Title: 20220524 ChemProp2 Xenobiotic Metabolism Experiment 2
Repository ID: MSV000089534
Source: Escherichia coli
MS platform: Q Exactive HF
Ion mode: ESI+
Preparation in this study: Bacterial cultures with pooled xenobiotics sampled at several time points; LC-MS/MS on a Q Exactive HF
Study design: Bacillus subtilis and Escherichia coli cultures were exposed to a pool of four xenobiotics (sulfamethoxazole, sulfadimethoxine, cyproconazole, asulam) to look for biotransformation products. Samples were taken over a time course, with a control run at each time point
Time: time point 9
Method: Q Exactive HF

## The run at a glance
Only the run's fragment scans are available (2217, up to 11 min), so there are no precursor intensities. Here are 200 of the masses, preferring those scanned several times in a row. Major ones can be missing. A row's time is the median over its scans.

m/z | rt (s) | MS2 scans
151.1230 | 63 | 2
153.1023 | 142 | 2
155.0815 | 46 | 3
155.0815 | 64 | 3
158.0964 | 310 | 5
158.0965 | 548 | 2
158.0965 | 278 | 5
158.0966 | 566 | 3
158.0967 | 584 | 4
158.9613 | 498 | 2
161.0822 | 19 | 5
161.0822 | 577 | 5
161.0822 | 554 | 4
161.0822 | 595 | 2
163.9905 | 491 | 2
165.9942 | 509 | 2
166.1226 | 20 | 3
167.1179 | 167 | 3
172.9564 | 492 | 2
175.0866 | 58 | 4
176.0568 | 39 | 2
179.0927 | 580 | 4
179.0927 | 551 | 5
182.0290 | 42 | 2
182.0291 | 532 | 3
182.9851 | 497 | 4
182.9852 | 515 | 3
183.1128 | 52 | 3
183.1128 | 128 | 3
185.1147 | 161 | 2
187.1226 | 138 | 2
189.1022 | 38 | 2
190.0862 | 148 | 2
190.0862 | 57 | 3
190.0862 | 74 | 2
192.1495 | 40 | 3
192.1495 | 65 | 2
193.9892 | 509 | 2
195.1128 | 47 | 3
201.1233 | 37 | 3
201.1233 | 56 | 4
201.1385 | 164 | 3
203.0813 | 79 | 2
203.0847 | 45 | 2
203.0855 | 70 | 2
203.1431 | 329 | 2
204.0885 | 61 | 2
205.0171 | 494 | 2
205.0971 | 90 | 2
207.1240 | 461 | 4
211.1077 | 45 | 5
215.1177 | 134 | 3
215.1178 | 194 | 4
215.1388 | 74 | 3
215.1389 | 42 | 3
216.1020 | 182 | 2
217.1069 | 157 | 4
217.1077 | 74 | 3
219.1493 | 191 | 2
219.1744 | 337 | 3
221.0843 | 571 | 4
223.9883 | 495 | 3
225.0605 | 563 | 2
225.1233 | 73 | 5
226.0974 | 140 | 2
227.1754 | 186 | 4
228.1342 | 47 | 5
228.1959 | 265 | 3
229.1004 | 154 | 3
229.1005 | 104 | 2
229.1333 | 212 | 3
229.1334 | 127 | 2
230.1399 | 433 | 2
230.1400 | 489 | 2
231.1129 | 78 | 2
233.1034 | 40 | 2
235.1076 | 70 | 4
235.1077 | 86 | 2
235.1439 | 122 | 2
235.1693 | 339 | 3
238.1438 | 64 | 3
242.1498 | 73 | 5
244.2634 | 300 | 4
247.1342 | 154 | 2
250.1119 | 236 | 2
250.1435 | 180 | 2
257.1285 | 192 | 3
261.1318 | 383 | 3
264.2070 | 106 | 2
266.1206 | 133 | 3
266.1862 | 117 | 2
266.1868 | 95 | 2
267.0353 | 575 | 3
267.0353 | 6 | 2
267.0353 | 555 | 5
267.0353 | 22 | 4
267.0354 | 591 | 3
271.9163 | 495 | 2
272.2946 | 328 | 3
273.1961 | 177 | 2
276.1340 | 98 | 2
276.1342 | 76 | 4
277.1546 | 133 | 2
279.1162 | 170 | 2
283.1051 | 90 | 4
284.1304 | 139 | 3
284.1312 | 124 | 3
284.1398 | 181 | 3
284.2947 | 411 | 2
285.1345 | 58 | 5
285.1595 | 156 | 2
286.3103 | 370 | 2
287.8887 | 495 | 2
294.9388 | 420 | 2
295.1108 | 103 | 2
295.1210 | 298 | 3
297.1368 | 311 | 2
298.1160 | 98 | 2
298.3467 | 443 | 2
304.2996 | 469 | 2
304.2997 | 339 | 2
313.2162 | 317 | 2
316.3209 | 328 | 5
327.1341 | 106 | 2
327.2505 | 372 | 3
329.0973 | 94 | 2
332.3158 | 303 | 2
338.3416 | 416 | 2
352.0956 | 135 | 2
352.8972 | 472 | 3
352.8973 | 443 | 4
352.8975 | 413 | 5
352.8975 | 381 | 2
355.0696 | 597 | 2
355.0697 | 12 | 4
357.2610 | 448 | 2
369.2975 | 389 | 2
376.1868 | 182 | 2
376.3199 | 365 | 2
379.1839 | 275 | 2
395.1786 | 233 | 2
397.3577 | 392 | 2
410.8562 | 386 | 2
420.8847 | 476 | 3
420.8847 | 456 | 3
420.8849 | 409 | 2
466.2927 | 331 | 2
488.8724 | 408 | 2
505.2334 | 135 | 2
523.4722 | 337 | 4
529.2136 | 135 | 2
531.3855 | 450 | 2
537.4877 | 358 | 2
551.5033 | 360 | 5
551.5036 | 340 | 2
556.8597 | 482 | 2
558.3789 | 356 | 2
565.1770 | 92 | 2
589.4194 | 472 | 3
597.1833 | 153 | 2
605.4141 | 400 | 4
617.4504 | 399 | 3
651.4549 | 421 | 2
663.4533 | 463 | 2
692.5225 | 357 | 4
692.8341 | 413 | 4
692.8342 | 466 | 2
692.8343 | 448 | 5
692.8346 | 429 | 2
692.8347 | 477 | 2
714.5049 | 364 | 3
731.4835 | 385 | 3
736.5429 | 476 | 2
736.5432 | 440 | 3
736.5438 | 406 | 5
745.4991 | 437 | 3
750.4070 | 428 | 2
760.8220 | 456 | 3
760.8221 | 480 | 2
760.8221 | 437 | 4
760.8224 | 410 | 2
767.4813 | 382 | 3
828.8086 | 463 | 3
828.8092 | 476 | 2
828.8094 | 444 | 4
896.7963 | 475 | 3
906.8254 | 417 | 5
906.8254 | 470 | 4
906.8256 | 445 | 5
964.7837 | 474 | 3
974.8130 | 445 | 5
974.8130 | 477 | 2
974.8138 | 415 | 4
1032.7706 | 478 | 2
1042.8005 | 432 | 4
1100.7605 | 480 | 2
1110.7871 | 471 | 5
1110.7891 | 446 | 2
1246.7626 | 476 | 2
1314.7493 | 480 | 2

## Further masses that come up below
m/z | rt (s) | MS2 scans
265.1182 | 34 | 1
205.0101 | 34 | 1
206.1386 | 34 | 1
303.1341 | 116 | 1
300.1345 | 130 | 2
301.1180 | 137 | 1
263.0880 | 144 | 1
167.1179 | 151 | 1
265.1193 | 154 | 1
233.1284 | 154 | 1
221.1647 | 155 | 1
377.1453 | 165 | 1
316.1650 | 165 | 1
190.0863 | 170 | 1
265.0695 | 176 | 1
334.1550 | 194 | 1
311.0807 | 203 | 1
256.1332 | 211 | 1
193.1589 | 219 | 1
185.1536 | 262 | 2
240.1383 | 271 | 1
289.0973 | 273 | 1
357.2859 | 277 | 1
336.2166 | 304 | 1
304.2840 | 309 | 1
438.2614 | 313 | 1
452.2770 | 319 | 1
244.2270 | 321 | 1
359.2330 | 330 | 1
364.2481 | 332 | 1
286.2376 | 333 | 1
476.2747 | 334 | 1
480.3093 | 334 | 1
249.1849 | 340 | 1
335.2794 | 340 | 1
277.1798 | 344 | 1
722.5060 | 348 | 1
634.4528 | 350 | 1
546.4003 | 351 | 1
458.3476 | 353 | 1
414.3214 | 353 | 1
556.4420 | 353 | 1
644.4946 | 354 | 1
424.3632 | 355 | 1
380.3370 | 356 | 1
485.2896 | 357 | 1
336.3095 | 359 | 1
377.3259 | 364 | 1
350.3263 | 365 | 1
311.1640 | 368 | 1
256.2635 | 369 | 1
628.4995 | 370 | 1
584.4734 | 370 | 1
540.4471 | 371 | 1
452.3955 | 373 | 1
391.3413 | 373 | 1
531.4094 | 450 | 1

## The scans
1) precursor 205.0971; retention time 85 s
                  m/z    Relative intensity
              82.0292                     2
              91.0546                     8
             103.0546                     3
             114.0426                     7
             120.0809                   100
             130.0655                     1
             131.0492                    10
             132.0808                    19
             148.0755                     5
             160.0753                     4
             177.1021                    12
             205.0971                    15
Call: Tentatively O=C1CNC(=O)C(Cc2ccccc2)N1 or a related isomer (C11H12N2O2, [M+H]+). (p = 0.58).
Fragment ions: 91.0546: C7H7+ loss of C4H6N2O2; 120.0809: C8H10N+ loss of C3H3NO2; 131.0492: C9H7O+ loss of C2H6N2O; 132.0808: C9H10N+ loss of C2H3NO2; 148.0755: C9H10NO+ loss of C2H3NO; 160.0753: C10H10NO+ loss of CH3NO; 177.1021: C10H13N2O+ loss of CO; 205.0971: precursor

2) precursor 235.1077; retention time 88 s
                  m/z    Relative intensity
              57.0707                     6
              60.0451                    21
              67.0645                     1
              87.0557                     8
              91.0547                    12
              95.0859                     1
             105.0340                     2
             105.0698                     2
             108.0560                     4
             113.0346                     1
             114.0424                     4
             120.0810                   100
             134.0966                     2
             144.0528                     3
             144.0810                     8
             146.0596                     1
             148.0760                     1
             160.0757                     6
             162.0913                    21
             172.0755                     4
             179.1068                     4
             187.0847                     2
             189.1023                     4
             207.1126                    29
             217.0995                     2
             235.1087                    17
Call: Tentatively CYCLO(-PHE-SER), O=C1NC(Cc2ccccc2)C(=O)NC1CO or a related isomer (C12H14N2O3, [M+H]+). (p = 0.62).
Fragment ions: 57.0707: C4H9+ loss of C8H6N2O3; 60.0451: C2H6NO+ loss of C10H9NO2; 87.0557: C3H7N2O+ loss of C9H8O2; 91.0547: C7H7+ loss of C5H8N2O3; 120.0810: C8H10N+ loss of C4H5NO3; 144.0810: C10H10N+ loss of C2H5NO3; 160.0757: C10H10NO+ loss of C2H5NO2; 162.0913: C10H12NO+ loss of C2H3NO2; 207.1126: C11H15N2O2+ loss of CO; 235.1087: precursor

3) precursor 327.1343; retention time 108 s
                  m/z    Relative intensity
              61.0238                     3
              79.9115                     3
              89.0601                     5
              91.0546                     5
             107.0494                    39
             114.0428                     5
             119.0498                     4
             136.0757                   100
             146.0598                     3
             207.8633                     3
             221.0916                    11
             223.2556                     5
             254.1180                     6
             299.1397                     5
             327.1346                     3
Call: [M+H]+ of C18H18N2O4; probably O=C1NC(Cc2ccc(O)cc2)C(=O)NC1Cc1ccc(O)cc1 or a near isomer. (p = 0.78). Likely class: Carboxylic acids and derivatives.
Fragment ions: 91.0546: C7H7+; 107.0494: C7H7O+; 119.0498: C8H7O+; 136.0757: C8H10NO+ loss of C10H9NO3; 221.0916: C11H13N2O3+ loss of C7H6O; 254.1180: C16H16NO2+ loss of C2H3NO2; 299.1397: C17H19N2O3+ loss of CO; 327.1346: precursor

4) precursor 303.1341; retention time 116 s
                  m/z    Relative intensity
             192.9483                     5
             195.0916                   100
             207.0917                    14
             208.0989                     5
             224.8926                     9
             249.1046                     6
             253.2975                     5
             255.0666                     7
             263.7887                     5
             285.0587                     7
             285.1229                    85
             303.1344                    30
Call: [M+H]+ of C16H18N2O4; best candidate, uncertain: Aspergillspin B, OCC(O)C(O)CC(O)c1nccc2c1[nH]c1ccccc12. (p = 0.53).
Fragment ions: 195.0916: C13H11N2+ loss of C3H8O4; 207.0917: C14H11N2+; 285.1229: C16H17N2O3+ loss of H2O; 303.1344: precursor
Ranked candidates for C16H18N2O4 [M+H]+: Aspergillspin B, OCC(O)C(O)CC(O)c1nccc2c1[nH]c1ccccc12 (0.53); not listed (0.47)

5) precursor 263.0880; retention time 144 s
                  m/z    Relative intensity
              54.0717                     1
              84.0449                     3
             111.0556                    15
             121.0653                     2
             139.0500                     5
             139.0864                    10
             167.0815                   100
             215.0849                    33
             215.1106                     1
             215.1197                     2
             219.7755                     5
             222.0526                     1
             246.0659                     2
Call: Tentatively 3,6-bis(2-methylsulfanylethyl)piperazine-2,5-dione, CSCCC1NC(=O)C(CCSC)NC1=O or a related isomer (C10H18N2O2S2, [M+H]+). (p = 0.68).
Fragment ions: 111.0556: C5H7N2O+ loss of C5H12OS2; 139.0500: C6H7N2O2+; 139.0864: C7H11N2O+ loss of C3H8OS2; 167.0815: C8H11N2O2+; 215.0849: C9H15N2O2S+ loss of CH4S

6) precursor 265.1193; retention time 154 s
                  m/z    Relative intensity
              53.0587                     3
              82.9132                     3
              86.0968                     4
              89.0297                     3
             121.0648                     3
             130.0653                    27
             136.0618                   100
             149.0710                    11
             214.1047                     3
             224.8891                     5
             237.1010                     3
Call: [M+H]+ of C14H12N6; best candidate, uncertain: c1ccc2c(CNc3ncnc4nc[nH]c34)c[nH]c2c1. (p = 0.60). Likely class: Imidazopyrimidines.
Fragment ions: 130.0653: C9H8N+ loss of C5H5N5; 136.0618: C5H6N5+ loss of C9H7N
Ranked candidates for C14H12N6 [M+H]+: c1ccc2c(CNc3ncnc4nc[nH]c34)c[nH]c2c1 (0.60); not listed (0.40)

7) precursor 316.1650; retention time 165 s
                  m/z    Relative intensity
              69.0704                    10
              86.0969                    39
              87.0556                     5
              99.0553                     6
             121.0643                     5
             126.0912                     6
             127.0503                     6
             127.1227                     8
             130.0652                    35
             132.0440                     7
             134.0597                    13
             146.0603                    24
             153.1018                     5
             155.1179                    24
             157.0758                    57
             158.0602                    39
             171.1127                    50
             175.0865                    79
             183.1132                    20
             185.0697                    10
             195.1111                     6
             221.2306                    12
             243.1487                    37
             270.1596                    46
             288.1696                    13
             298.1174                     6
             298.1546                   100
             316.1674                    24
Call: Level 2: C17H21N3O3 | [M+H]+ | CC(C)CC1NC(=O)C2CC3(O)c4ccccc4NC3N2C1=O No standard was run, so an isomer is possible.
Fragment ions: 86.0969: C5H12N+; 126.0912: C7H12NO+ loss of C10H10N2O2; 127.1227: C7H15N2+ loss of C10H7NO3; 130.0652: C9H8N+ loss of C8H14N2O3; 132.0440: C8H6NO+ loss of C9H16N2O2; 134.0597: C8H8NO+ loss of C9H14N2O2; 146.0603: C9H8NO+ loss of C8H14N2O2; 155.1179: C8H15N2O+ loss of C9H7NO2; 157.0758: C10H9N2+ loss of C7H13NO3; 158.0602: C10H8NO+ loss of C7H14N2O2; 171.1127: C8H15N2O2+ loss of C9H7NO; 175.0865: C10H11N2O+ loss of C7H11NO2; 183.1132: C9H15N2O2+ loss of C8H7NO; 243.1487: C15H19N2O+ loss of C2H3NO2; 270.1596: C16H20N3O+ loss of CH2O2; 298.1546: C17H20N3O2+ loss of H2O; 316.1674: precursor

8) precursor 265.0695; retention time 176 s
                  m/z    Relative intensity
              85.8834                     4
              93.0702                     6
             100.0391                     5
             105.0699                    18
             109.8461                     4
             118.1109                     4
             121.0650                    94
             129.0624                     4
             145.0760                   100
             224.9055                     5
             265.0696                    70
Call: Likely lumichrome, Cc1cc2nc3[nH]c(=O)[nH]c(=O)c3nc2cc1C (C12H10N4O2, [M+Na]+). This ion alone may not settle the call. (p = 0.88).
Fragment ions: 100.0391: C4H6NO2+ loss of C8H4N3Na; 105.0699: C8H9+ loss of C4HN4NaO2; 121.0650: C8H9O+ loss of C4HN4NaO; 145.0760: C9H9N2+ loss of C3HN2NaO2; 265.0696: precursor

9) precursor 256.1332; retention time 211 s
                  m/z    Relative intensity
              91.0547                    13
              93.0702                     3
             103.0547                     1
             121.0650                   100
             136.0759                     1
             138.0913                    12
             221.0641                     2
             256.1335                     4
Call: [M+H]+ of C16H17NO2; best candidate, uncertain: N-[2-(4-hydroxyphenyl)ethyl]-2-phenylacetamide, O=C(Cc1ccccc1)NCCc1ccc(O)cc1. (p = 0.68).
Fragment ions: 91.0547: C7H7+ loss of C9H11NO2; 121.0650: C8H9O+ loss of C8H9NO; 138.0913: C8H12NO+ loss of C8H6O; 256.1335: precursor
Ranked candidates for C16H17NO2 [M+H]+: N-[2-(4-hydroxyphenyl)ethyl]-2-phenylacetamide, O=C(Cc1ccccc1)NCCc1ccc(O)cc1 (0.68); not listed (0.32)

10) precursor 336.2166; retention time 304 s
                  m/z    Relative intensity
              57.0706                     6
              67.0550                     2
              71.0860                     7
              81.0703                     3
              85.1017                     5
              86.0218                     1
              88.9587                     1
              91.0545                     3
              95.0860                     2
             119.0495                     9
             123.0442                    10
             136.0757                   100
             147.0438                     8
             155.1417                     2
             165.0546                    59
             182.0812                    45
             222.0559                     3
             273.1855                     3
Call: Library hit: C10:0 N-Acyl Tyrosine; C19H29NO4; [M+H]+; CCCCCCCCCC(=O)NC(Cc1ccc(O)cc1)C(=O)O.
Fragment ions: 57.0706: C4H9+ (piece *CCCC); 67.0550: C5H7+; 71.0860: C5H11+ (piece *CCCCC); 81.0703: C6H9+; 85.1017: C6H13+ (piece *CCCCCC); 91.0545: C7H7+ benzyl/tropylium; 95.0860: C7H11+; 119.0495: C8H7O+; 123.0442: C7H7O2+; 136.0757: C8H10NO+ tyrosine immonium; 147.0438: C9H7O2+ loss of C10H23NO2; 165.0546: C9H9O3+ (piece *C(Cc1ccc(O)cc1)C(=O)O); 182.0812: C9H12NO3+ (piece *NC(Cc1ccc(O)cc1)C(=O)O)

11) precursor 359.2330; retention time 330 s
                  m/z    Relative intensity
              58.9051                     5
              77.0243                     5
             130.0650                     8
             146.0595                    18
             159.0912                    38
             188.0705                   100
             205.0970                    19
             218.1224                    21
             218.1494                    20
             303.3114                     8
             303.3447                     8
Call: [M+H]+ of C21H30N2O3; best candidate, uncertain: C10:0 N-Acyl Tryptophan, CCCCCCCCCC(=O)NC(Cc1c[nH]c2ccccc12)C(=O)O. (p = 0.56).
Fragment ions: 77.0243: C2H5O3+; 130.0650: C9H8N+; 146.0595: C9H8NO+; 159.0912: C10H11N2+; 188.0705: C11H10NO2+ loss of C10H21NO; 205.0970: C11H13N2O2+ loss of C10H18O
Ranked candidates for C21H30N2O3 [M+H]+: C10:0 N-Acyl Tryptophan, CCCCCCCCCC(=O)NC(Cc1c[nH]c2ccccc12)C(=O)O (0.56); not listed (0.44)

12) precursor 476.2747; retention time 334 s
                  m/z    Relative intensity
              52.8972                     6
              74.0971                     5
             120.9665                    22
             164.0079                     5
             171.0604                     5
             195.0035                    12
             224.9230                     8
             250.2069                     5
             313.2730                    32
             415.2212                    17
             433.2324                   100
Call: Lipid LPE 16:0 (C21H44NO7P, [M+Na]+), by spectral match.
Fragment ions: 164.0079: C2H8NNaO4P+; 195.0035: C3H9NaO6P+; 415.2212: C19H37NaO6P+ loss of C2H7NO; 433.2324: C19H39NaO7P+ loss of C2H5N

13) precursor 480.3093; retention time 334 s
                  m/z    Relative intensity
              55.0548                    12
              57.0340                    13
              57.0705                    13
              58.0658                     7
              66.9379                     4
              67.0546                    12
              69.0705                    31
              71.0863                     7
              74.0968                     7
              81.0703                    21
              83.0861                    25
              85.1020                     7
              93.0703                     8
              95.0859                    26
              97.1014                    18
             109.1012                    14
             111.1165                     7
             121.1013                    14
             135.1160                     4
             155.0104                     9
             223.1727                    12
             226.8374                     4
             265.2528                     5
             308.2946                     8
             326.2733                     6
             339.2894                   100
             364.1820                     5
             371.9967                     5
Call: Fragments are those of a lysophosphatidylethanolamine. Mass fits LPE 18:1, C23H46NO7P, as [M+H]+.
Fragment ions: 55.0548: C4H7+; 57.0340: C3H5O+; 57.0705: C4H9+; 58.0658: C3H8N+; 67.0546: C5H7+; 69.0705: C5H9+; 71.0863: C5H11+; 74.0968: C4H12N+; 81.0703: C6H9+; 83.0861: C6H11+; 85.1020: C6H13+; 93.0703: C7H9+; 95.0859: C7H11+; 97.1014: C7H13+; 109.1012: C8H13+; 111.1165: C8H15+; 121.1013: C9H13+; 135.1160: C10H15+; 155.0104: C3H8O5P+; 265.2528: C18H33O+; 308.2946: C20H38NO+ loss of C3H9O6P; 339.2894: C21H39O3+ loss of C2H8NO4P

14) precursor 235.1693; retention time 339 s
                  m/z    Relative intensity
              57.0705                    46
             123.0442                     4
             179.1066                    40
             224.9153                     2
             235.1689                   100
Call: Likely 3,5-Ditert-butyl-4-hydroxybenzaldehyde, CC(C)(C)c1cc(C=O)cc(C(C)(C)C)c1O (C15H22O2, [M+H]+). (p = 0.88).
Fragment ions: 57.0705: C4H9+ (piece *C(C)(C)C); 123.0442: C7H7O2+ loss of C8H16; 179.1066: C11H15O2+ (piece *c1cc(C=O)cc(C(C)(C)C)c1O); 235.1689: precursor
Ranked candidates for C15H22O2 [M+H]+: 3,5-Ditert-butyl-4-hydroxybenzaldehyde, CC(C)(C)c1cc(C=O)cc(C(C)(C)C)c1O (0.88); 3,5-Di-tert-butylsalicylaldehyde, CC(C)(C)c1cc(C=O)c(O)c(C(C)(C)C)c1 (0.06); not listed (0.06)

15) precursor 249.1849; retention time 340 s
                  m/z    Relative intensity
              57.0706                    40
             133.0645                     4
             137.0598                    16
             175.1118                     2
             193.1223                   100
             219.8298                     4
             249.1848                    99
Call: Likely 3',5'-Bis(tert-butyl)-4'-hydroxyacetophenone, CC(=O)c1cc(C(C)(C)C)c(O)c(C(C)(C)C)c1 (C16H24O2, [M+H]+). (p = 0.76).
Fragment ions: 57.0706: C4H9+ (piece *C(C)(C)C); 137.0598: C8H9O2+ loss of C8H16; 193.1223: C12H17O2+ (piece *c1cc(C(C)=O)cc(C(C)(C)C)c1O); 249.1848: precursor
Ranked candidates for C16H24O2 [M+H]+: 3',5'-Bis(tert-butyl)-4'-hydroxyacetophenone, CC(=O)c1cc(C(C)(C)C)c(O)c(C(C)(C)C)c1 (0.76); 1-(3,5-ditert-butyl-2-hydroxyphenyl)ethanone, CC(=O)c1cc(C(C)(C)C)cc(C(C)(C)C)c1O (0.03); 7-tert-butyl-2,2,8-trimethyl-3,4-dihydrochromen-6-ol, Cc1c2c(cc(O)c1C(C)(C)C)CCC(C)(C)O2 (0.03); not listed (0.18)

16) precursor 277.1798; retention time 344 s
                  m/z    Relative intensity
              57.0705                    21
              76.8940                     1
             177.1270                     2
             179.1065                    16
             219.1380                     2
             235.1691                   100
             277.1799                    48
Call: Tentatively (2,6-ditert-butyl-4-formylphenyl) acetate, CC(=O)Oc1c(C(C)(C)C)cc(C=O)cc1C(C)(C)C or a related isomer (C17H24O3, [M+H]+). (p = 0.51).
Fragment ions: 57.0705: C4H9+; 179.1065: C11H15O2+ loss of C6H10O; 235.1691: C15H23O2+ loss of C2H2O; 277.1799: precursor
Ranked candidates for C17H24O3 [M+H]+: (2,6-ditert-butyl-4-formylphenyl) acetate, CC(=O)Oc1c(C(C)(C)C)cc(C=O)cc1C(C)(C)C (0.31); (2,4-ditert-butyl-6-formylphenyl) acetate, CC(=O)Oc1c(C=O)cc(C(C)(C)C)cc1C(C)(C)C (0.05); (3,6-ditert-butyl-2-formylphenyl) acetate, CC(=O)Oc1c(C(C)(C)C)ccc(C(C)(C)C)c1C=O (0.03); CC(=O)OC=C1C=C(C(C)(C)C)C(=O)C(C(C)(C)C)=C1 (0.03); not listed (0.58)

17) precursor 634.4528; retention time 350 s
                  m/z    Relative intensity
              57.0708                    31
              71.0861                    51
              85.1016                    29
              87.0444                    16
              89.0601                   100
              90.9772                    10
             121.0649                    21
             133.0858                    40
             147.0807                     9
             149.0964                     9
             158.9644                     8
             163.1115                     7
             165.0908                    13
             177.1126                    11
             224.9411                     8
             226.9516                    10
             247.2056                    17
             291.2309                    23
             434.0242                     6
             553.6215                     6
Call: Neutral formula C33H60O10 ([M+NH4]+); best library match Nonoxynol-9, SMILES CCCCCCCCCc1ccc(OCCOCCOCCOCCOCCOCCOCCOCCOCCO)cc1.
Fragment ions: 57.0708: C4H9+ (piece *CCCC); 71.0861: C5H11+ (piece *CCCCC); 85.1016: C6H13+ (piece *CCCCCC); 87.0444: C4H7O2+; 89.0601: C4H9O2+ (piece *CCOCCO); 121.0649: C8H9O+; 133.0858: C6H13O3+ (piece *CCOCCOCCO); 147.0807: C10H11O+; 149.0964: C10H13O+; 163.1115: C11H15O+; 165.0908: C10H13O2+; 177.1126: C8H17O4+ (piece *CCOCCOCCOCCO); 247.2056: C17H27O+ (piece *CCOc1ccc(CCCCCCCCC)cc1)

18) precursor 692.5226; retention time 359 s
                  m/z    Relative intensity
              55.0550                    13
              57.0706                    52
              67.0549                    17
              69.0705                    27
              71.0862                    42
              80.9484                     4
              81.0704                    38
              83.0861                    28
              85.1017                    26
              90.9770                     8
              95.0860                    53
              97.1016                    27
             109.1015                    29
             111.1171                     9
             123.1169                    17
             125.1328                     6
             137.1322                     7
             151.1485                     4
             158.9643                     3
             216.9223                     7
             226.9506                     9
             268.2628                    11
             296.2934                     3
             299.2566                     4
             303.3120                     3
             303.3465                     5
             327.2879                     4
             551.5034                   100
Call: Lipid: PE 32:0 (C37H74NO8P, [M+H]+).
Fragment ions: 55.0550: C4H7+; 57.0706: C4H9+; 67.0549: C5H7+; 69.0705: C5H9+; 71.0862: C5H11+; 81.0704: C6H9+; 83.0861: C6H11+; 85.1017: C6H13+; 95.0860: C7H11+; 97.1016: C7H13+; 109.1015: C8H13+; 111.1171: C8H15+; 123.1169: C9H15+; 125.1328: C9H17+; 137.1322: C10H17+; 151.1485: C11H19+; 268.2628: C17H34NO+; 551.5034: C35H67O4+ loss of C2H8NO4P

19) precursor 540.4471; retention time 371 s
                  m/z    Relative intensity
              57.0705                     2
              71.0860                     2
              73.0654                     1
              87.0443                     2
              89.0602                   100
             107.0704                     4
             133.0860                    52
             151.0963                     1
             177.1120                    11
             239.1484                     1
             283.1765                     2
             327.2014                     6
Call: Tentatively CCCCCCCCCCCCCCOCCOCCOCCOCCOCCOCCOCCO or a related isomer (C28H58O8, [M+NH4]+). (p = 0.60).
Fragment ions: 327.2014: C14H31O8+

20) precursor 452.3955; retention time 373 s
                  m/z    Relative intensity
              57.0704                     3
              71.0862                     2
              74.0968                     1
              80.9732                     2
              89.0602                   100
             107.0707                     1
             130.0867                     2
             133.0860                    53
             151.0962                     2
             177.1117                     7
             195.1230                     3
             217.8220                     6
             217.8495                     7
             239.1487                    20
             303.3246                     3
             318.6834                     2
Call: [M+NH4]+ of C24H50O6; probably CCCCCCCCCCCCCCOCCOCCOCCOCCOCCO or a near isomer. (p = 0.74).
Fragment ions: 239.1487: C10H23O6+

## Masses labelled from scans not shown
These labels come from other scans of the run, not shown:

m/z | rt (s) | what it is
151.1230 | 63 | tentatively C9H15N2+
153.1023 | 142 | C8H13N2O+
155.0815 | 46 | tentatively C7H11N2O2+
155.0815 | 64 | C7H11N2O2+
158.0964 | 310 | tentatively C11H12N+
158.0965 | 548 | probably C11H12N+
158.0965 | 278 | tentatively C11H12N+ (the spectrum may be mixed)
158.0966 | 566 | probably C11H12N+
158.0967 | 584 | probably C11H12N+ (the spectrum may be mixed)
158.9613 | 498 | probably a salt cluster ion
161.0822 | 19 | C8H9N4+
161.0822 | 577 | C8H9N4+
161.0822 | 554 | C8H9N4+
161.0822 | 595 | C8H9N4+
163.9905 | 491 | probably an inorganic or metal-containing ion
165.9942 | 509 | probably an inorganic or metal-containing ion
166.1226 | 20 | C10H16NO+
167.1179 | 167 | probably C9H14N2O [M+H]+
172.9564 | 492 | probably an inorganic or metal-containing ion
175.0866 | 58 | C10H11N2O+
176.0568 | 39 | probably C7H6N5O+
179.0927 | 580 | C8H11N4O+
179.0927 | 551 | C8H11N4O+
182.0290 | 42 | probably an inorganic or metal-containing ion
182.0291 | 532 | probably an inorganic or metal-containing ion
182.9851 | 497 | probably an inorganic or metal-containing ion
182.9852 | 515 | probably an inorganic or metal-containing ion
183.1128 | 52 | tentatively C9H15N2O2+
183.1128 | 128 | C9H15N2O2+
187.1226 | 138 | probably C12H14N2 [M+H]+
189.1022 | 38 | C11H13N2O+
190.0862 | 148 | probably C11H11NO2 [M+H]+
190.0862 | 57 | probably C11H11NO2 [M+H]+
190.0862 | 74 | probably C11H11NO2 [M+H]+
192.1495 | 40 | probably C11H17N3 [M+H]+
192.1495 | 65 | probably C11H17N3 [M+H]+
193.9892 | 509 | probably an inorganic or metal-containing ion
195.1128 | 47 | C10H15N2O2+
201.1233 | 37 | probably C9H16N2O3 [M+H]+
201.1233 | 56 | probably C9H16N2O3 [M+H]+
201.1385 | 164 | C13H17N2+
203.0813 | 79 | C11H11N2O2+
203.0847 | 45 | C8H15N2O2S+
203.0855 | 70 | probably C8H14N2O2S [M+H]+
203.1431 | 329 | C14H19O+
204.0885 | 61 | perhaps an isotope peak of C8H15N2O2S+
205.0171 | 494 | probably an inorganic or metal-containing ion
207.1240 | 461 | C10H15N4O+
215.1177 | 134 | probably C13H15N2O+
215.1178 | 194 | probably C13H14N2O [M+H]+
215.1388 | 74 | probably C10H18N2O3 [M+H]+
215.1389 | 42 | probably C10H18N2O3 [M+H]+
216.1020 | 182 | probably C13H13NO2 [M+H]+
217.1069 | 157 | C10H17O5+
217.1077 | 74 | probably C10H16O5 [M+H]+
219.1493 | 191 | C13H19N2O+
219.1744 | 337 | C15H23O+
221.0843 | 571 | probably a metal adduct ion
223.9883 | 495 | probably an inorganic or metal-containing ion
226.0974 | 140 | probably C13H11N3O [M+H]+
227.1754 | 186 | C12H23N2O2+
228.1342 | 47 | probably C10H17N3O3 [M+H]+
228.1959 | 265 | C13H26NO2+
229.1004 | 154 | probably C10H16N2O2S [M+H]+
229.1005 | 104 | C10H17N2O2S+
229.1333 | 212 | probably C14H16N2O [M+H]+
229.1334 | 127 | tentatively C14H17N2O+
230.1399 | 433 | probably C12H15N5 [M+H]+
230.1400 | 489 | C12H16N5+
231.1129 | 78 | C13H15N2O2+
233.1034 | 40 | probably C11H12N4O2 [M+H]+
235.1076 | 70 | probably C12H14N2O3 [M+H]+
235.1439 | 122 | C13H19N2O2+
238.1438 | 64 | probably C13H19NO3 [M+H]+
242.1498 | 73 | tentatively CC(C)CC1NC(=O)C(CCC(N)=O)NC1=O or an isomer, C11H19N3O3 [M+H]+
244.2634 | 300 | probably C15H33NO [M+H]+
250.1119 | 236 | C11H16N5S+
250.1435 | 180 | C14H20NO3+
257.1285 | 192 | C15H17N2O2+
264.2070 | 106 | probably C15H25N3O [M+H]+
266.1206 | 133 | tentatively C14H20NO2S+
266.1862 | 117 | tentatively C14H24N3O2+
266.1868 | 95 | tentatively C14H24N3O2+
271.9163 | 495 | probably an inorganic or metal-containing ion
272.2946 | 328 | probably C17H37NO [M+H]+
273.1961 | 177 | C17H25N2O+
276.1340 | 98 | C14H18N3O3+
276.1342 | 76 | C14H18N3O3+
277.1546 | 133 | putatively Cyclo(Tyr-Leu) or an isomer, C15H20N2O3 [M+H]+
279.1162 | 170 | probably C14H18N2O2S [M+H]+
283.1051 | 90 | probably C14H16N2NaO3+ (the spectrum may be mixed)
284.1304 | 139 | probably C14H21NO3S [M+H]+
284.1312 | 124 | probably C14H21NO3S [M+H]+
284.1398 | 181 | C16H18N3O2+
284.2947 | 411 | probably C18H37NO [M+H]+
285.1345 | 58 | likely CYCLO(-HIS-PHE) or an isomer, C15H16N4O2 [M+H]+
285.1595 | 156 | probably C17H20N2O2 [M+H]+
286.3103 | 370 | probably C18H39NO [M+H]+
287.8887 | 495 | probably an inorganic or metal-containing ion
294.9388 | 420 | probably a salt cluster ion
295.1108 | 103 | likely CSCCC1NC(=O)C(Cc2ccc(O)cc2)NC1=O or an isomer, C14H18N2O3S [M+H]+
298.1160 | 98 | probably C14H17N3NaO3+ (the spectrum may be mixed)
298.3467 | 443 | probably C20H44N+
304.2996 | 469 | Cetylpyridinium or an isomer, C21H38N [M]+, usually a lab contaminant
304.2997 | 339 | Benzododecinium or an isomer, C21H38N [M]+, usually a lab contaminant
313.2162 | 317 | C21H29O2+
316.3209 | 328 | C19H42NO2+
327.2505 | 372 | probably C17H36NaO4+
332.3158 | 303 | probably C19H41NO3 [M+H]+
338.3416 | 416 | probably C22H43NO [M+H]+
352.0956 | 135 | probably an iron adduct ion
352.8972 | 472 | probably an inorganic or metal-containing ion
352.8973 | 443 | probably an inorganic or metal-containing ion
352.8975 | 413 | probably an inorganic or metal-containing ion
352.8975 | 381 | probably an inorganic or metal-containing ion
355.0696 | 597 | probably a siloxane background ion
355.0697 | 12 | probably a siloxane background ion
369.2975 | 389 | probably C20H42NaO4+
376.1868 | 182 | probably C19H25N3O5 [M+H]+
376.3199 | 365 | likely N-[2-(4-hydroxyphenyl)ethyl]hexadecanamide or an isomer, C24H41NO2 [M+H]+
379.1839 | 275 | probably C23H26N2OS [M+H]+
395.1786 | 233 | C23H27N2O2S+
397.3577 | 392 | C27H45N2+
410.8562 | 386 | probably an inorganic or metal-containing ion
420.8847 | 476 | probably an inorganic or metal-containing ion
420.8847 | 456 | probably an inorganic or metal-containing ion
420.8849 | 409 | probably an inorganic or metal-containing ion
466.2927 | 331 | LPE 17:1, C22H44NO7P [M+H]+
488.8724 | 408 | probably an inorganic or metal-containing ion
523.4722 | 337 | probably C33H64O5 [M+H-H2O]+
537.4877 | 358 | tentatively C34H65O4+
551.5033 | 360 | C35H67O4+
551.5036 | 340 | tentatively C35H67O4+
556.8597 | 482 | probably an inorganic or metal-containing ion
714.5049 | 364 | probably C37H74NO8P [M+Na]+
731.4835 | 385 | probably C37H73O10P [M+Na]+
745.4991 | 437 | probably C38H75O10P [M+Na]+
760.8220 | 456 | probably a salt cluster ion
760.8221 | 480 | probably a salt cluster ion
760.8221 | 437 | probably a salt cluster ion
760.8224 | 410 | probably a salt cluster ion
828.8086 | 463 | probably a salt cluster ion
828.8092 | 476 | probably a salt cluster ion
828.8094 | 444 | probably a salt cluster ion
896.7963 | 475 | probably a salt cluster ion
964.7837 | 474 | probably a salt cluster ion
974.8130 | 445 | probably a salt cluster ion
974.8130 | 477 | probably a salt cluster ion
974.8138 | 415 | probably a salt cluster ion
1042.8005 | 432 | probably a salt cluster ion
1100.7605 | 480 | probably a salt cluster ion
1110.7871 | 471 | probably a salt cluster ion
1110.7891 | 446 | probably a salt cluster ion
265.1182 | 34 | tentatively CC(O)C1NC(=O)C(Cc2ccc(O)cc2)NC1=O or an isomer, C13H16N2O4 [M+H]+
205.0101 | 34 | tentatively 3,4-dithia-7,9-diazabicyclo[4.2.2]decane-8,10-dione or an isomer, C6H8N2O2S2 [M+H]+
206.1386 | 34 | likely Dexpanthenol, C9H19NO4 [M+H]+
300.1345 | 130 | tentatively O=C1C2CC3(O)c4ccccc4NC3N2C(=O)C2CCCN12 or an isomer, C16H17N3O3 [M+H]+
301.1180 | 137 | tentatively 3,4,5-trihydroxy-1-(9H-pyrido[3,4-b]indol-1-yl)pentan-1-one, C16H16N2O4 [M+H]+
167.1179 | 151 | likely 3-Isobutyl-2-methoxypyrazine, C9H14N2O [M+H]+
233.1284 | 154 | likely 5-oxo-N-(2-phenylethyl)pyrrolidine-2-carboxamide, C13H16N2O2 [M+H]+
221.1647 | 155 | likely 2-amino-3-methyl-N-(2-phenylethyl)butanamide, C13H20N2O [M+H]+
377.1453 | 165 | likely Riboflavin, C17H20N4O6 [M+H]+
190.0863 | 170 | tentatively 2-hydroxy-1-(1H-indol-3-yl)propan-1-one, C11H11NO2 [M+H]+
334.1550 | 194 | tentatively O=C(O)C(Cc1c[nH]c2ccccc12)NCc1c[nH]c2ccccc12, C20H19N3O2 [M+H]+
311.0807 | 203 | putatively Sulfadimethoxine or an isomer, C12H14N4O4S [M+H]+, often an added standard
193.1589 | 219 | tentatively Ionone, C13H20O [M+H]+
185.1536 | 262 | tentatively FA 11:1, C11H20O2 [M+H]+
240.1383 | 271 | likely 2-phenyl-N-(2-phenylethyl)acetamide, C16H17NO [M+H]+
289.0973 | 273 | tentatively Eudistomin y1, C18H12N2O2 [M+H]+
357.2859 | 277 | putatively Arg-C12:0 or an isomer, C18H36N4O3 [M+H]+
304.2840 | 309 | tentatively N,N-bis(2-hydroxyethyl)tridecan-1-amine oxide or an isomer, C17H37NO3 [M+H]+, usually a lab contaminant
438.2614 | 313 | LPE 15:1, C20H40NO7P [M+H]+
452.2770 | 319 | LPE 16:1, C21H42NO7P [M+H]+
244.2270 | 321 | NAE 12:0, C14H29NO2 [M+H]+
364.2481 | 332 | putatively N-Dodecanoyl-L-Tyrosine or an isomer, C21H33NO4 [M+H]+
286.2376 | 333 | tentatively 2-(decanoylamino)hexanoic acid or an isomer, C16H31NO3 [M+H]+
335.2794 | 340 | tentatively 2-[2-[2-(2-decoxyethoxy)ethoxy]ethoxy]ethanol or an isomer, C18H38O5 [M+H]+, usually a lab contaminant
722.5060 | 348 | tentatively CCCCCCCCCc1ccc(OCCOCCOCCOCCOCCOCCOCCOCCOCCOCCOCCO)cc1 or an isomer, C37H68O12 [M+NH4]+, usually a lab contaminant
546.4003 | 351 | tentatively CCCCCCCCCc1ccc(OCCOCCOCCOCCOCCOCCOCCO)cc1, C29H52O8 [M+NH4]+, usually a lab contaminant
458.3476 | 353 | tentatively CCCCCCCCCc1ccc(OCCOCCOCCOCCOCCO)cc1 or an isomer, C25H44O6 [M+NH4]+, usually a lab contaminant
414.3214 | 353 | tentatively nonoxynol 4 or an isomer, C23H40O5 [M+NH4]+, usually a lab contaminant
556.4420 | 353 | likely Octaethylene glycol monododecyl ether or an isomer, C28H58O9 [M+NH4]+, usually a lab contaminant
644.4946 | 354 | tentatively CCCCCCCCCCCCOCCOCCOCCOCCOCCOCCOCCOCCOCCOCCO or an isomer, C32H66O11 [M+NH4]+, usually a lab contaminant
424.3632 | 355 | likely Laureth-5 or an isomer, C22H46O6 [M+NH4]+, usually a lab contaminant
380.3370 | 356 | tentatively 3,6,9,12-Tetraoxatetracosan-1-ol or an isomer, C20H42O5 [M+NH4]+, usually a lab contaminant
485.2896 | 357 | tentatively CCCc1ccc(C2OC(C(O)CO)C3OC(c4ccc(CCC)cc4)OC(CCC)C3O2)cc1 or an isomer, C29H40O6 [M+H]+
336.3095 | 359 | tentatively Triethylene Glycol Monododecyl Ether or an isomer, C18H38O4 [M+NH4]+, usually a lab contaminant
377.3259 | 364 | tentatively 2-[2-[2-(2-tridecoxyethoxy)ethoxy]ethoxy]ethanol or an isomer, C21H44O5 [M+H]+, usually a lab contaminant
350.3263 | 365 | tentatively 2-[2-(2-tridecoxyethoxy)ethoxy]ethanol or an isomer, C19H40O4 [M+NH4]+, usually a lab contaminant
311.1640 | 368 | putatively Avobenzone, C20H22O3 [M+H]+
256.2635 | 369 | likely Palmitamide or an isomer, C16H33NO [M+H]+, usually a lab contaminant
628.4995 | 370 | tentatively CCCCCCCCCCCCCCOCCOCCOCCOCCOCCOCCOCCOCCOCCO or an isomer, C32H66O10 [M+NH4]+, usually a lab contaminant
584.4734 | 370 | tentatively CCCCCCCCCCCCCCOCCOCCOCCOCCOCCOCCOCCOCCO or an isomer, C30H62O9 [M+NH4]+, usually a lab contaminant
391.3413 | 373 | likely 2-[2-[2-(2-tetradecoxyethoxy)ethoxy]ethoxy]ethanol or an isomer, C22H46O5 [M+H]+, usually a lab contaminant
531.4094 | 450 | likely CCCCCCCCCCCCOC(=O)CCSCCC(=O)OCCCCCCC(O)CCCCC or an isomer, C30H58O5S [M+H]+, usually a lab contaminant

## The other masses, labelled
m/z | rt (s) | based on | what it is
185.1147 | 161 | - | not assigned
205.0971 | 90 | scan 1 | tentatively O=C1CNC(=O)C(Cc2ccccc2)N1 or an isomer, C11H12N2O2 [M+H]+
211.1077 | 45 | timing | probably [M+H-NH3]+ of the molecule that gives 228.1342 (C10H17N3O3)
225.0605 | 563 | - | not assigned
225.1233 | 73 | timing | probably [M+H-NH3]+ of the molecule that gives 242.1498 (tentatively CC(C)CC1NC(=O)C(CCC(N)=O)NC1=O or an isomer)
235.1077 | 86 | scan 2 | tentatively CYCLO(-PHE-SER) or an isomer, C12H14N2O3 [M+H]+
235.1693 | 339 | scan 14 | likely 3,5-Ditert-butyl-4-hydroxybenzaldehyde, C15H22O2 [M+H]+, usually a lab contaminant
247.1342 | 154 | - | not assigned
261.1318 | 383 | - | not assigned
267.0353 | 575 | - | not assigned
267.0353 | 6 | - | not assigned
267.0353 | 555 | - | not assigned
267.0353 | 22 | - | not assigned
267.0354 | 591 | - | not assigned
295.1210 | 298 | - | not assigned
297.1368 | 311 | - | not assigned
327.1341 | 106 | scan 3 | likely O=C1NC(Cc2ccc(O)cc2)C(=O)NC1Cc1ccc(O)cc1 or an isomer, C18H18N2O4 [M+H]+
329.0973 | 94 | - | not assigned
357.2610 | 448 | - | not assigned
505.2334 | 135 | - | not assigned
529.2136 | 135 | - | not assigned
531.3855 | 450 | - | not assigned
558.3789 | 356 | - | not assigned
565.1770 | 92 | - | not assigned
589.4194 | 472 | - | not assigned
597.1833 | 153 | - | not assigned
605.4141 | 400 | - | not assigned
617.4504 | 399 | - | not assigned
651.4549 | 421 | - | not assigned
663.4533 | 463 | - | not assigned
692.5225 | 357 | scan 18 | PE 32:0, C37H74NO8P [M+H]+
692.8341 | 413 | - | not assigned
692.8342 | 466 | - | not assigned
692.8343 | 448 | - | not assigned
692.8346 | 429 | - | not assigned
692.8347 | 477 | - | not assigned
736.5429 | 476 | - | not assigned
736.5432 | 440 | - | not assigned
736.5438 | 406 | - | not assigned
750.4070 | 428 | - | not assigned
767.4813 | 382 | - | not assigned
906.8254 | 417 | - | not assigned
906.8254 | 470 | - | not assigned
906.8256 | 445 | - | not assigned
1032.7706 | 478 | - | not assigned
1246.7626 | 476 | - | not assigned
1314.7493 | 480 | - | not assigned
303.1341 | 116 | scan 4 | tentatively Aspergillspin B, C16H18N2O4 [M+H]+
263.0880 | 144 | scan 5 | tentatively 3,6-bis(2-methylsulfanylethyl)piperazine-2,5-dione or an isomer, C10H18N2O2S2 [M+H]+
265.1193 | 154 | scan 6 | tentatively c1ccc2c(CNc3ncnc4nc[nH]c34)c[nH]c2c1, C14H12N6 [M+H]+
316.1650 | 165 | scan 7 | putatively CC(C)CC1NC(=O)C2CC3(O)c4ccccc4NC3N2C1=O or an isomer, C17H21N3O3 [M+H]+
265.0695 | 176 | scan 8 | likely lumichrome, C12H10N4O2 [M+Na]+
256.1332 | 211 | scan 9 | tentatively N-[2-(4-hydroxyphenyl)ethyl]-2-phenylacetamide, C16H17NO2 [M+H]+
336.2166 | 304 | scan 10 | putatively C10:0 N-Acyl Tyrosine, C19H29NO4 [M+H]+
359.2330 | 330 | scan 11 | tentatively C10:0 N-Acyl Tryptophan, C21H30N2O3 [M+H]+
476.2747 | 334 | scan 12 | putatively LPE 16:0, C21H44NO7P [M+Na]+
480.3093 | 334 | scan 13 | LPE 18:1, C23H46NO7P [M+H]+
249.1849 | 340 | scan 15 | likely 3',5'-Bis(tert-butyl)-4'-hydroxyacetophenone, C16H24O2 [M+H]+, usually a lab contaminant
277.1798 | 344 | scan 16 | tentatively (2,6-ditert-butyl-4-formylphenyl) acetate or an isomer, C17H24O3 [M+H]+, usually a lab contaminant
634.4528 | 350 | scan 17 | putatively Nonoxynol-9, C33H60O10 [M+NH4]+, usually a lab contaminant
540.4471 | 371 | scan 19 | tentatively CCCCCCCCCCCCCCOCCOCCOCCOCCOCCOCCOCCO or an isomer, C28H58O8 [M+NH4]+, usually a lab contaminant
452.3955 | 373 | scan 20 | likely CCCCCCCCCCCCCCOCCOCCOCCOCCOCCO or an isomer, C24H50O6 [M+NH4]+, usually a lab contaminant

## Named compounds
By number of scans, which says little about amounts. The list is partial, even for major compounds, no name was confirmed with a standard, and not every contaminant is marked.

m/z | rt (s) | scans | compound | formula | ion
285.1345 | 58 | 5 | likely CYCLO(-HIS-PHE) or an isomer | C15H16N4O2 | [M+H]+
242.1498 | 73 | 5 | tentatively CC(C)CC1NC(=O)C(CCC(N)=O)NC1=O or an isomer | C11H19N3O3 | [M+H]+
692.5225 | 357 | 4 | PE 32:0 | C37H74NO8P | [M+H]+
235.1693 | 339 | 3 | likely 3,5-Ditert-butyl-4-hydroxybenzaldehyde, usually a lab contaminant | C15H22O2 | [M+H]+
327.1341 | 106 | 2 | likely O=C1NC(Cc2ccc(O)cc2)C(=O)NC1Cc1ccc(O)cc1 or an isomer | C18H18N2O4 | [M+H]+
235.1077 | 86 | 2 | tentatively CYCLO(-PHE-SER) or an isomer | C12H14N2O3 | [M+H]+
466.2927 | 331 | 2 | LPE 17:1 | C22H44NO7P | [M+H]+
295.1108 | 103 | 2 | likely CSCCC1NC(=O)C(Cc2ccc(O)cc2)NC1=O or an isomer | C14H18N2O3S | [M+H]+
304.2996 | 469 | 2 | Cetylpyridinium or an isomer, usually a lab contaminant | C21H38N | [M]+
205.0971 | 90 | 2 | tentatively O=C1CNC(=O)C(Cc2ccccc2)N1 or an isomer | C11H12N2O2 | [M+H]+
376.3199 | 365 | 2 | likely N-[2-(4-hydroxyphenyl)ethyl]hexadecanamide or an isomer | C24H41NO2 | [M+H]+
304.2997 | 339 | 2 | Benzododecinium or an isomer, usually a lab contaminant | C21H38N | [M]+
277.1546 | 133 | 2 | putatively Cyclo(Tyr-Leu) or an isomer | C15H20N2O3 | [M+H]+
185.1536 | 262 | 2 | tentatively FA 11:1 | C11H20O2 | [M+H]+
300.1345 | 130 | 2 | tentatively O=C1C2CC3(O)c4ccccc4NC3N2C(=O)C2CCCN12 or an isomer | C16H17N3O3 | [M+H]+
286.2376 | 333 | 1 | tentatively 2-(decanoylamino)hexanoic acid or an isomer | C16H31NO3 | [M+H]+
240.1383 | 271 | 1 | likely 2-phenyl-N-(2-phenylethyl)acetamide | C16H17NO | [M+H]+
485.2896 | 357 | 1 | tentatively CCCc1ccc(C2OC(C(O)CO)C3OC(c4ccc(CCC)cc4)OC(CCC)C3O2)cc1 or an isomer | C29H40O6 | [M+H]+
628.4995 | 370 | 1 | tentatively CCCCCCCCCCCCCCOCCOCCOCCOCCOCCOCCOCCOCCOCCO or an isomer, usually a lab contaminant | C32H66O10 | [M+NH4]+
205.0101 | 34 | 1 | tentatively 3,4-dithia-7,9-diazabicyclo[4.2.2]decane-8,10-dione or an isomer | C6H8N2O2S2 | [M+H]+
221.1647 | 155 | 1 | likely 2-amino-3-methyl-N-(2-phenylethyl)butanamide | C13H20N2O | [M+H]+
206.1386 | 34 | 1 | likely Dexpanthenol | C9H19NO4 | [M+H]+
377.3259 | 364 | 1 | tentatively 2-[2-[2-(2-tridecoxyethoxy)ethoxy]ethoxy]ethanol or an isomer, usually a lab contaminant | C21H44O5 | [M+H]+
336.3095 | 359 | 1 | tentatively Triethylene Glycol Monododecyl Ether or an isomer, usually a lab contaminant | C18H38O4 | [M+NH4]+
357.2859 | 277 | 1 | putatively Arg-C12:0 or an isomer | C18H36N4O3 | [M+H]+
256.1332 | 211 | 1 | tentatively N-[2-(4-hydroxyphenyl)ethyl]-2-phenylacetamide | C16H17NO2 | [M+H]+
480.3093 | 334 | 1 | LPE 18:1 | C23H46NO7P | [M+H]+
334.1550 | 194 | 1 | tentatively O=C(O)C(Cc1c[nH]c2ccccc12)NCc1c[nH]c2ccccc12 | C20H19N3O2 | [M+H]+
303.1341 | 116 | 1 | tentatively Aspergillspin B | C16H18N2O4 | [M+H]+
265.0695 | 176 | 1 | likely lumichrome | C12H10N4O2 | [M+Na]+
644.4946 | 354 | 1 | tentatively CCCCCCCCCCCCOCCOCCOCCOCCOCCOCCOCCOCCOCCOCCO or an isomer, usually a lab contaminant | C32H66O11 | [M+NH4]+
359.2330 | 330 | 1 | tentatively C10:0 N-Acyl Tryptophan | C21H30N2O3 | [M+H]+
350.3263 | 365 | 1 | tentatively 2-[2-(2-tridecoxyethoxy)ethoxy]ethanol or an isomer, usually a lab contaminant | C19H40O4 | [M+NH4]+
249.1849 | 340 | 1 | likely 3',5'-Bis(tert-butyl)-4'-hydroxyacetophenone, usually a lab contaminant | C16H24O2 | [M+H]+
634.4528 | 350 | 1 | putatively Nonoxynol-9, usually a lab contaminant | C33H60O10 | [M+NH4]+
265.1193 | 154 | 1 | tentatively c1ccc2c(CNc3ncnc4nc[nH]c34)c[nH]c2c1 | C14H12N6 | [M+H]+
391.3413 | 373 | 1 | likely 2-[2-[2-(2-tetradecoxyethoxy)ethoxy]ethoxy]ethanol or an isomer, usually a lab contaminant | C22H46O5 | [M+H]+
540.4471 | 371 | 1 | tentatively CCCCCCCCCCCCCCOCCOCCOCCOCCOCCOCCOCCO or an isomer, usually a lab contaminant | C28H58O8 | [M+NH4]+
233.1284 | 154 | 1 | likely 5-oxo-N-(2-phenylethyl)pyrrolidine-2-carboxamide | C13H16N2O2 | [M+H]+
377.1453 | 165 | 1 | likely Riboflavin | C17H20N4O6 | [M+H]+
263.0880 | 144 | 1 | tentatively 3,6-bis(2-methylsulfanylethyl)piperazine-2,5-dione or an isomer | C10H18N2O2S2 | [M+H]+
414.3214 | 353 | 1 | tentatively nonoxynol 4 or an isomer, usually a lab contaminant | C23H40O5 | [M+NH4]+
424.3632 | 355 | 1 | likely Laureth-5 or an isomer, usually a lab contaminant | C22H46O6 | [M+NH4]+
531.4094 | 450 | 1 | likely CCCCCCCCCCCCOC(=O)CCSCCC(=O)OCCCCCCC(O)CCCCC or an isomer, usually a lab contaminant | C30H58O5S | [M+H]+
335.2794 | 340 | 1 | tentatively 2-[2-[2-(2-decoxyethoxy)ethoxy]ethoxy]ethanol or an isomer, usually a lab contaminant | C18H38O5 | [M+H]+
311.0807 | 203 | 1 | putatively Sulfadimethoxine or an isomer, often an added standard | C12H14N4O4S | [M+H]+
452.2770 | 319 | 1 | LPE 16:1 | C21H42NO7P | [M+H]+
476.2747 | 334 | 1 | putatively LPE 16:0 | C21H44NO7P | [M+Na]+
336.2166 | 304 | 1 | putatively C10:0 N-Acyl Tyrosine | C19H29NO4 | [M+H]+
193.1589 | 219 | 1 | tentatively Ionone | C13H20O | [M+H]+
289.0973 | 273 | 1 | tentatively Eudistomin y1 | C18H12N2O2 | [M+H]+
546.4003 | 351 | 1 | tentatively CCCCCCCCCc1ccc(OCCOCCOCCOCCOCCOCCOCCO)cc1, usually a lab contaminant | C29H52O8 | [M+NH4]+
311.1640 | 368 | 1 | putatively Avobenzone | C20H22O3 | [M+H]+
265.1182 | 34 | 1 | tentatively CC(O)C1NC(=O)C(Cc2ccc(O)cc2)NC1=O or an isomer | C13H16N2O4 | [M+H]+
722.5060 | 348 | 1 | tentatively CCCCCCCCCc1ccc(OCCOCCOCCOCCOCCOCCOCCOCCOCCOCCOCCO)cc1 or an isomer, usually a lab contaminant | C37H68O12 | [M+NH4]+
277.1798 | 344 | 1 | tentatively (2,6-ditert-butyl-4-formylphenyl) acetate or an isomer, usually a lab contaminant | C17H24O3 | [M+H]+
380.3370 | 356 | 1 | tentatively 3,6,9,12-Tetraoxatetracosan-1-ol or an isomer, usually a lab contaminant | C20H42O5 | [M+NH4]+
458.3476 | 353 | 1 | tentatively CCCCCCCCCc1ccc(OCCOCCOCCOCCOCCO)cc1 or an isomer, usually a lab contaminant | C25H44O6 | [M+NH4]+
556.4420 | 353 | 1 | likely Octaethylene glycol monododecyl ether or an isomer, usually a lab contaminant | C28H58O9 | [M+NH4]+
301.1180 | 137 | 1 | tentatively 3,4,5-trihydroxy-1-(9H-pyrido[3,4-b]indol-1-yl)pentan-1-one | C16H16N2O4 | [M+H]+
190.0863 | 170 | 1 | tentatively 2-hydroxy-1-(1H-indol-3-yl)propan-1-one | C11H11NO2 | [M+H]+
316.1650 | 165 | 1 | putatively CC(C)CC1NC(=O)C2CC3(O)c4ccccc4NC3N2C1=O or an isomer | C17H21N3O3 | [M+H]+
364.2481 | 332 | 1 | putatively N-Dodecanoyl-L-Tyrosine or an isomer | C21H33NO4 | [M+H]+
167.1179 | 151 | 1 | likely 3-Isobutyl-2-methoxypyrazine | C9H14N2O | [M+H]+
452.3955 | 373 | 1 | likely CCCCCCCCCCCCCCOCCOCCOCCOCCOCCO or an isomer, usually a lab contaminant | C24H50O6 | [M+NH4]+
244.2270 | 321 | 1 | NAE 12:0 | C14H29NO2 | [M+H]+
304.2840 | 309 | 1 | tentatively N,N-bis(2-hydroxyethyl)tridecan-1-amine oxide or an isomer, usually a lab contaminant | C17H37NO3 | [M+H]+
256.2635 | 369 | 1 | likely Palmitamide or an isomer, usually a lab contaminant | C16H33NO | [M+H]+
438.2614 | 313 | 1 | LPE 15:1 | C20H40NO7P | [M+H]+
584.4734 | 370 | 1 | tentatively CCCCCCCCCCCCCCOCCOCCOCCOCCOCCOCCOCCOCCO or an isomer, usually a lab contaminant | C30H62O9 | [M+NH4]+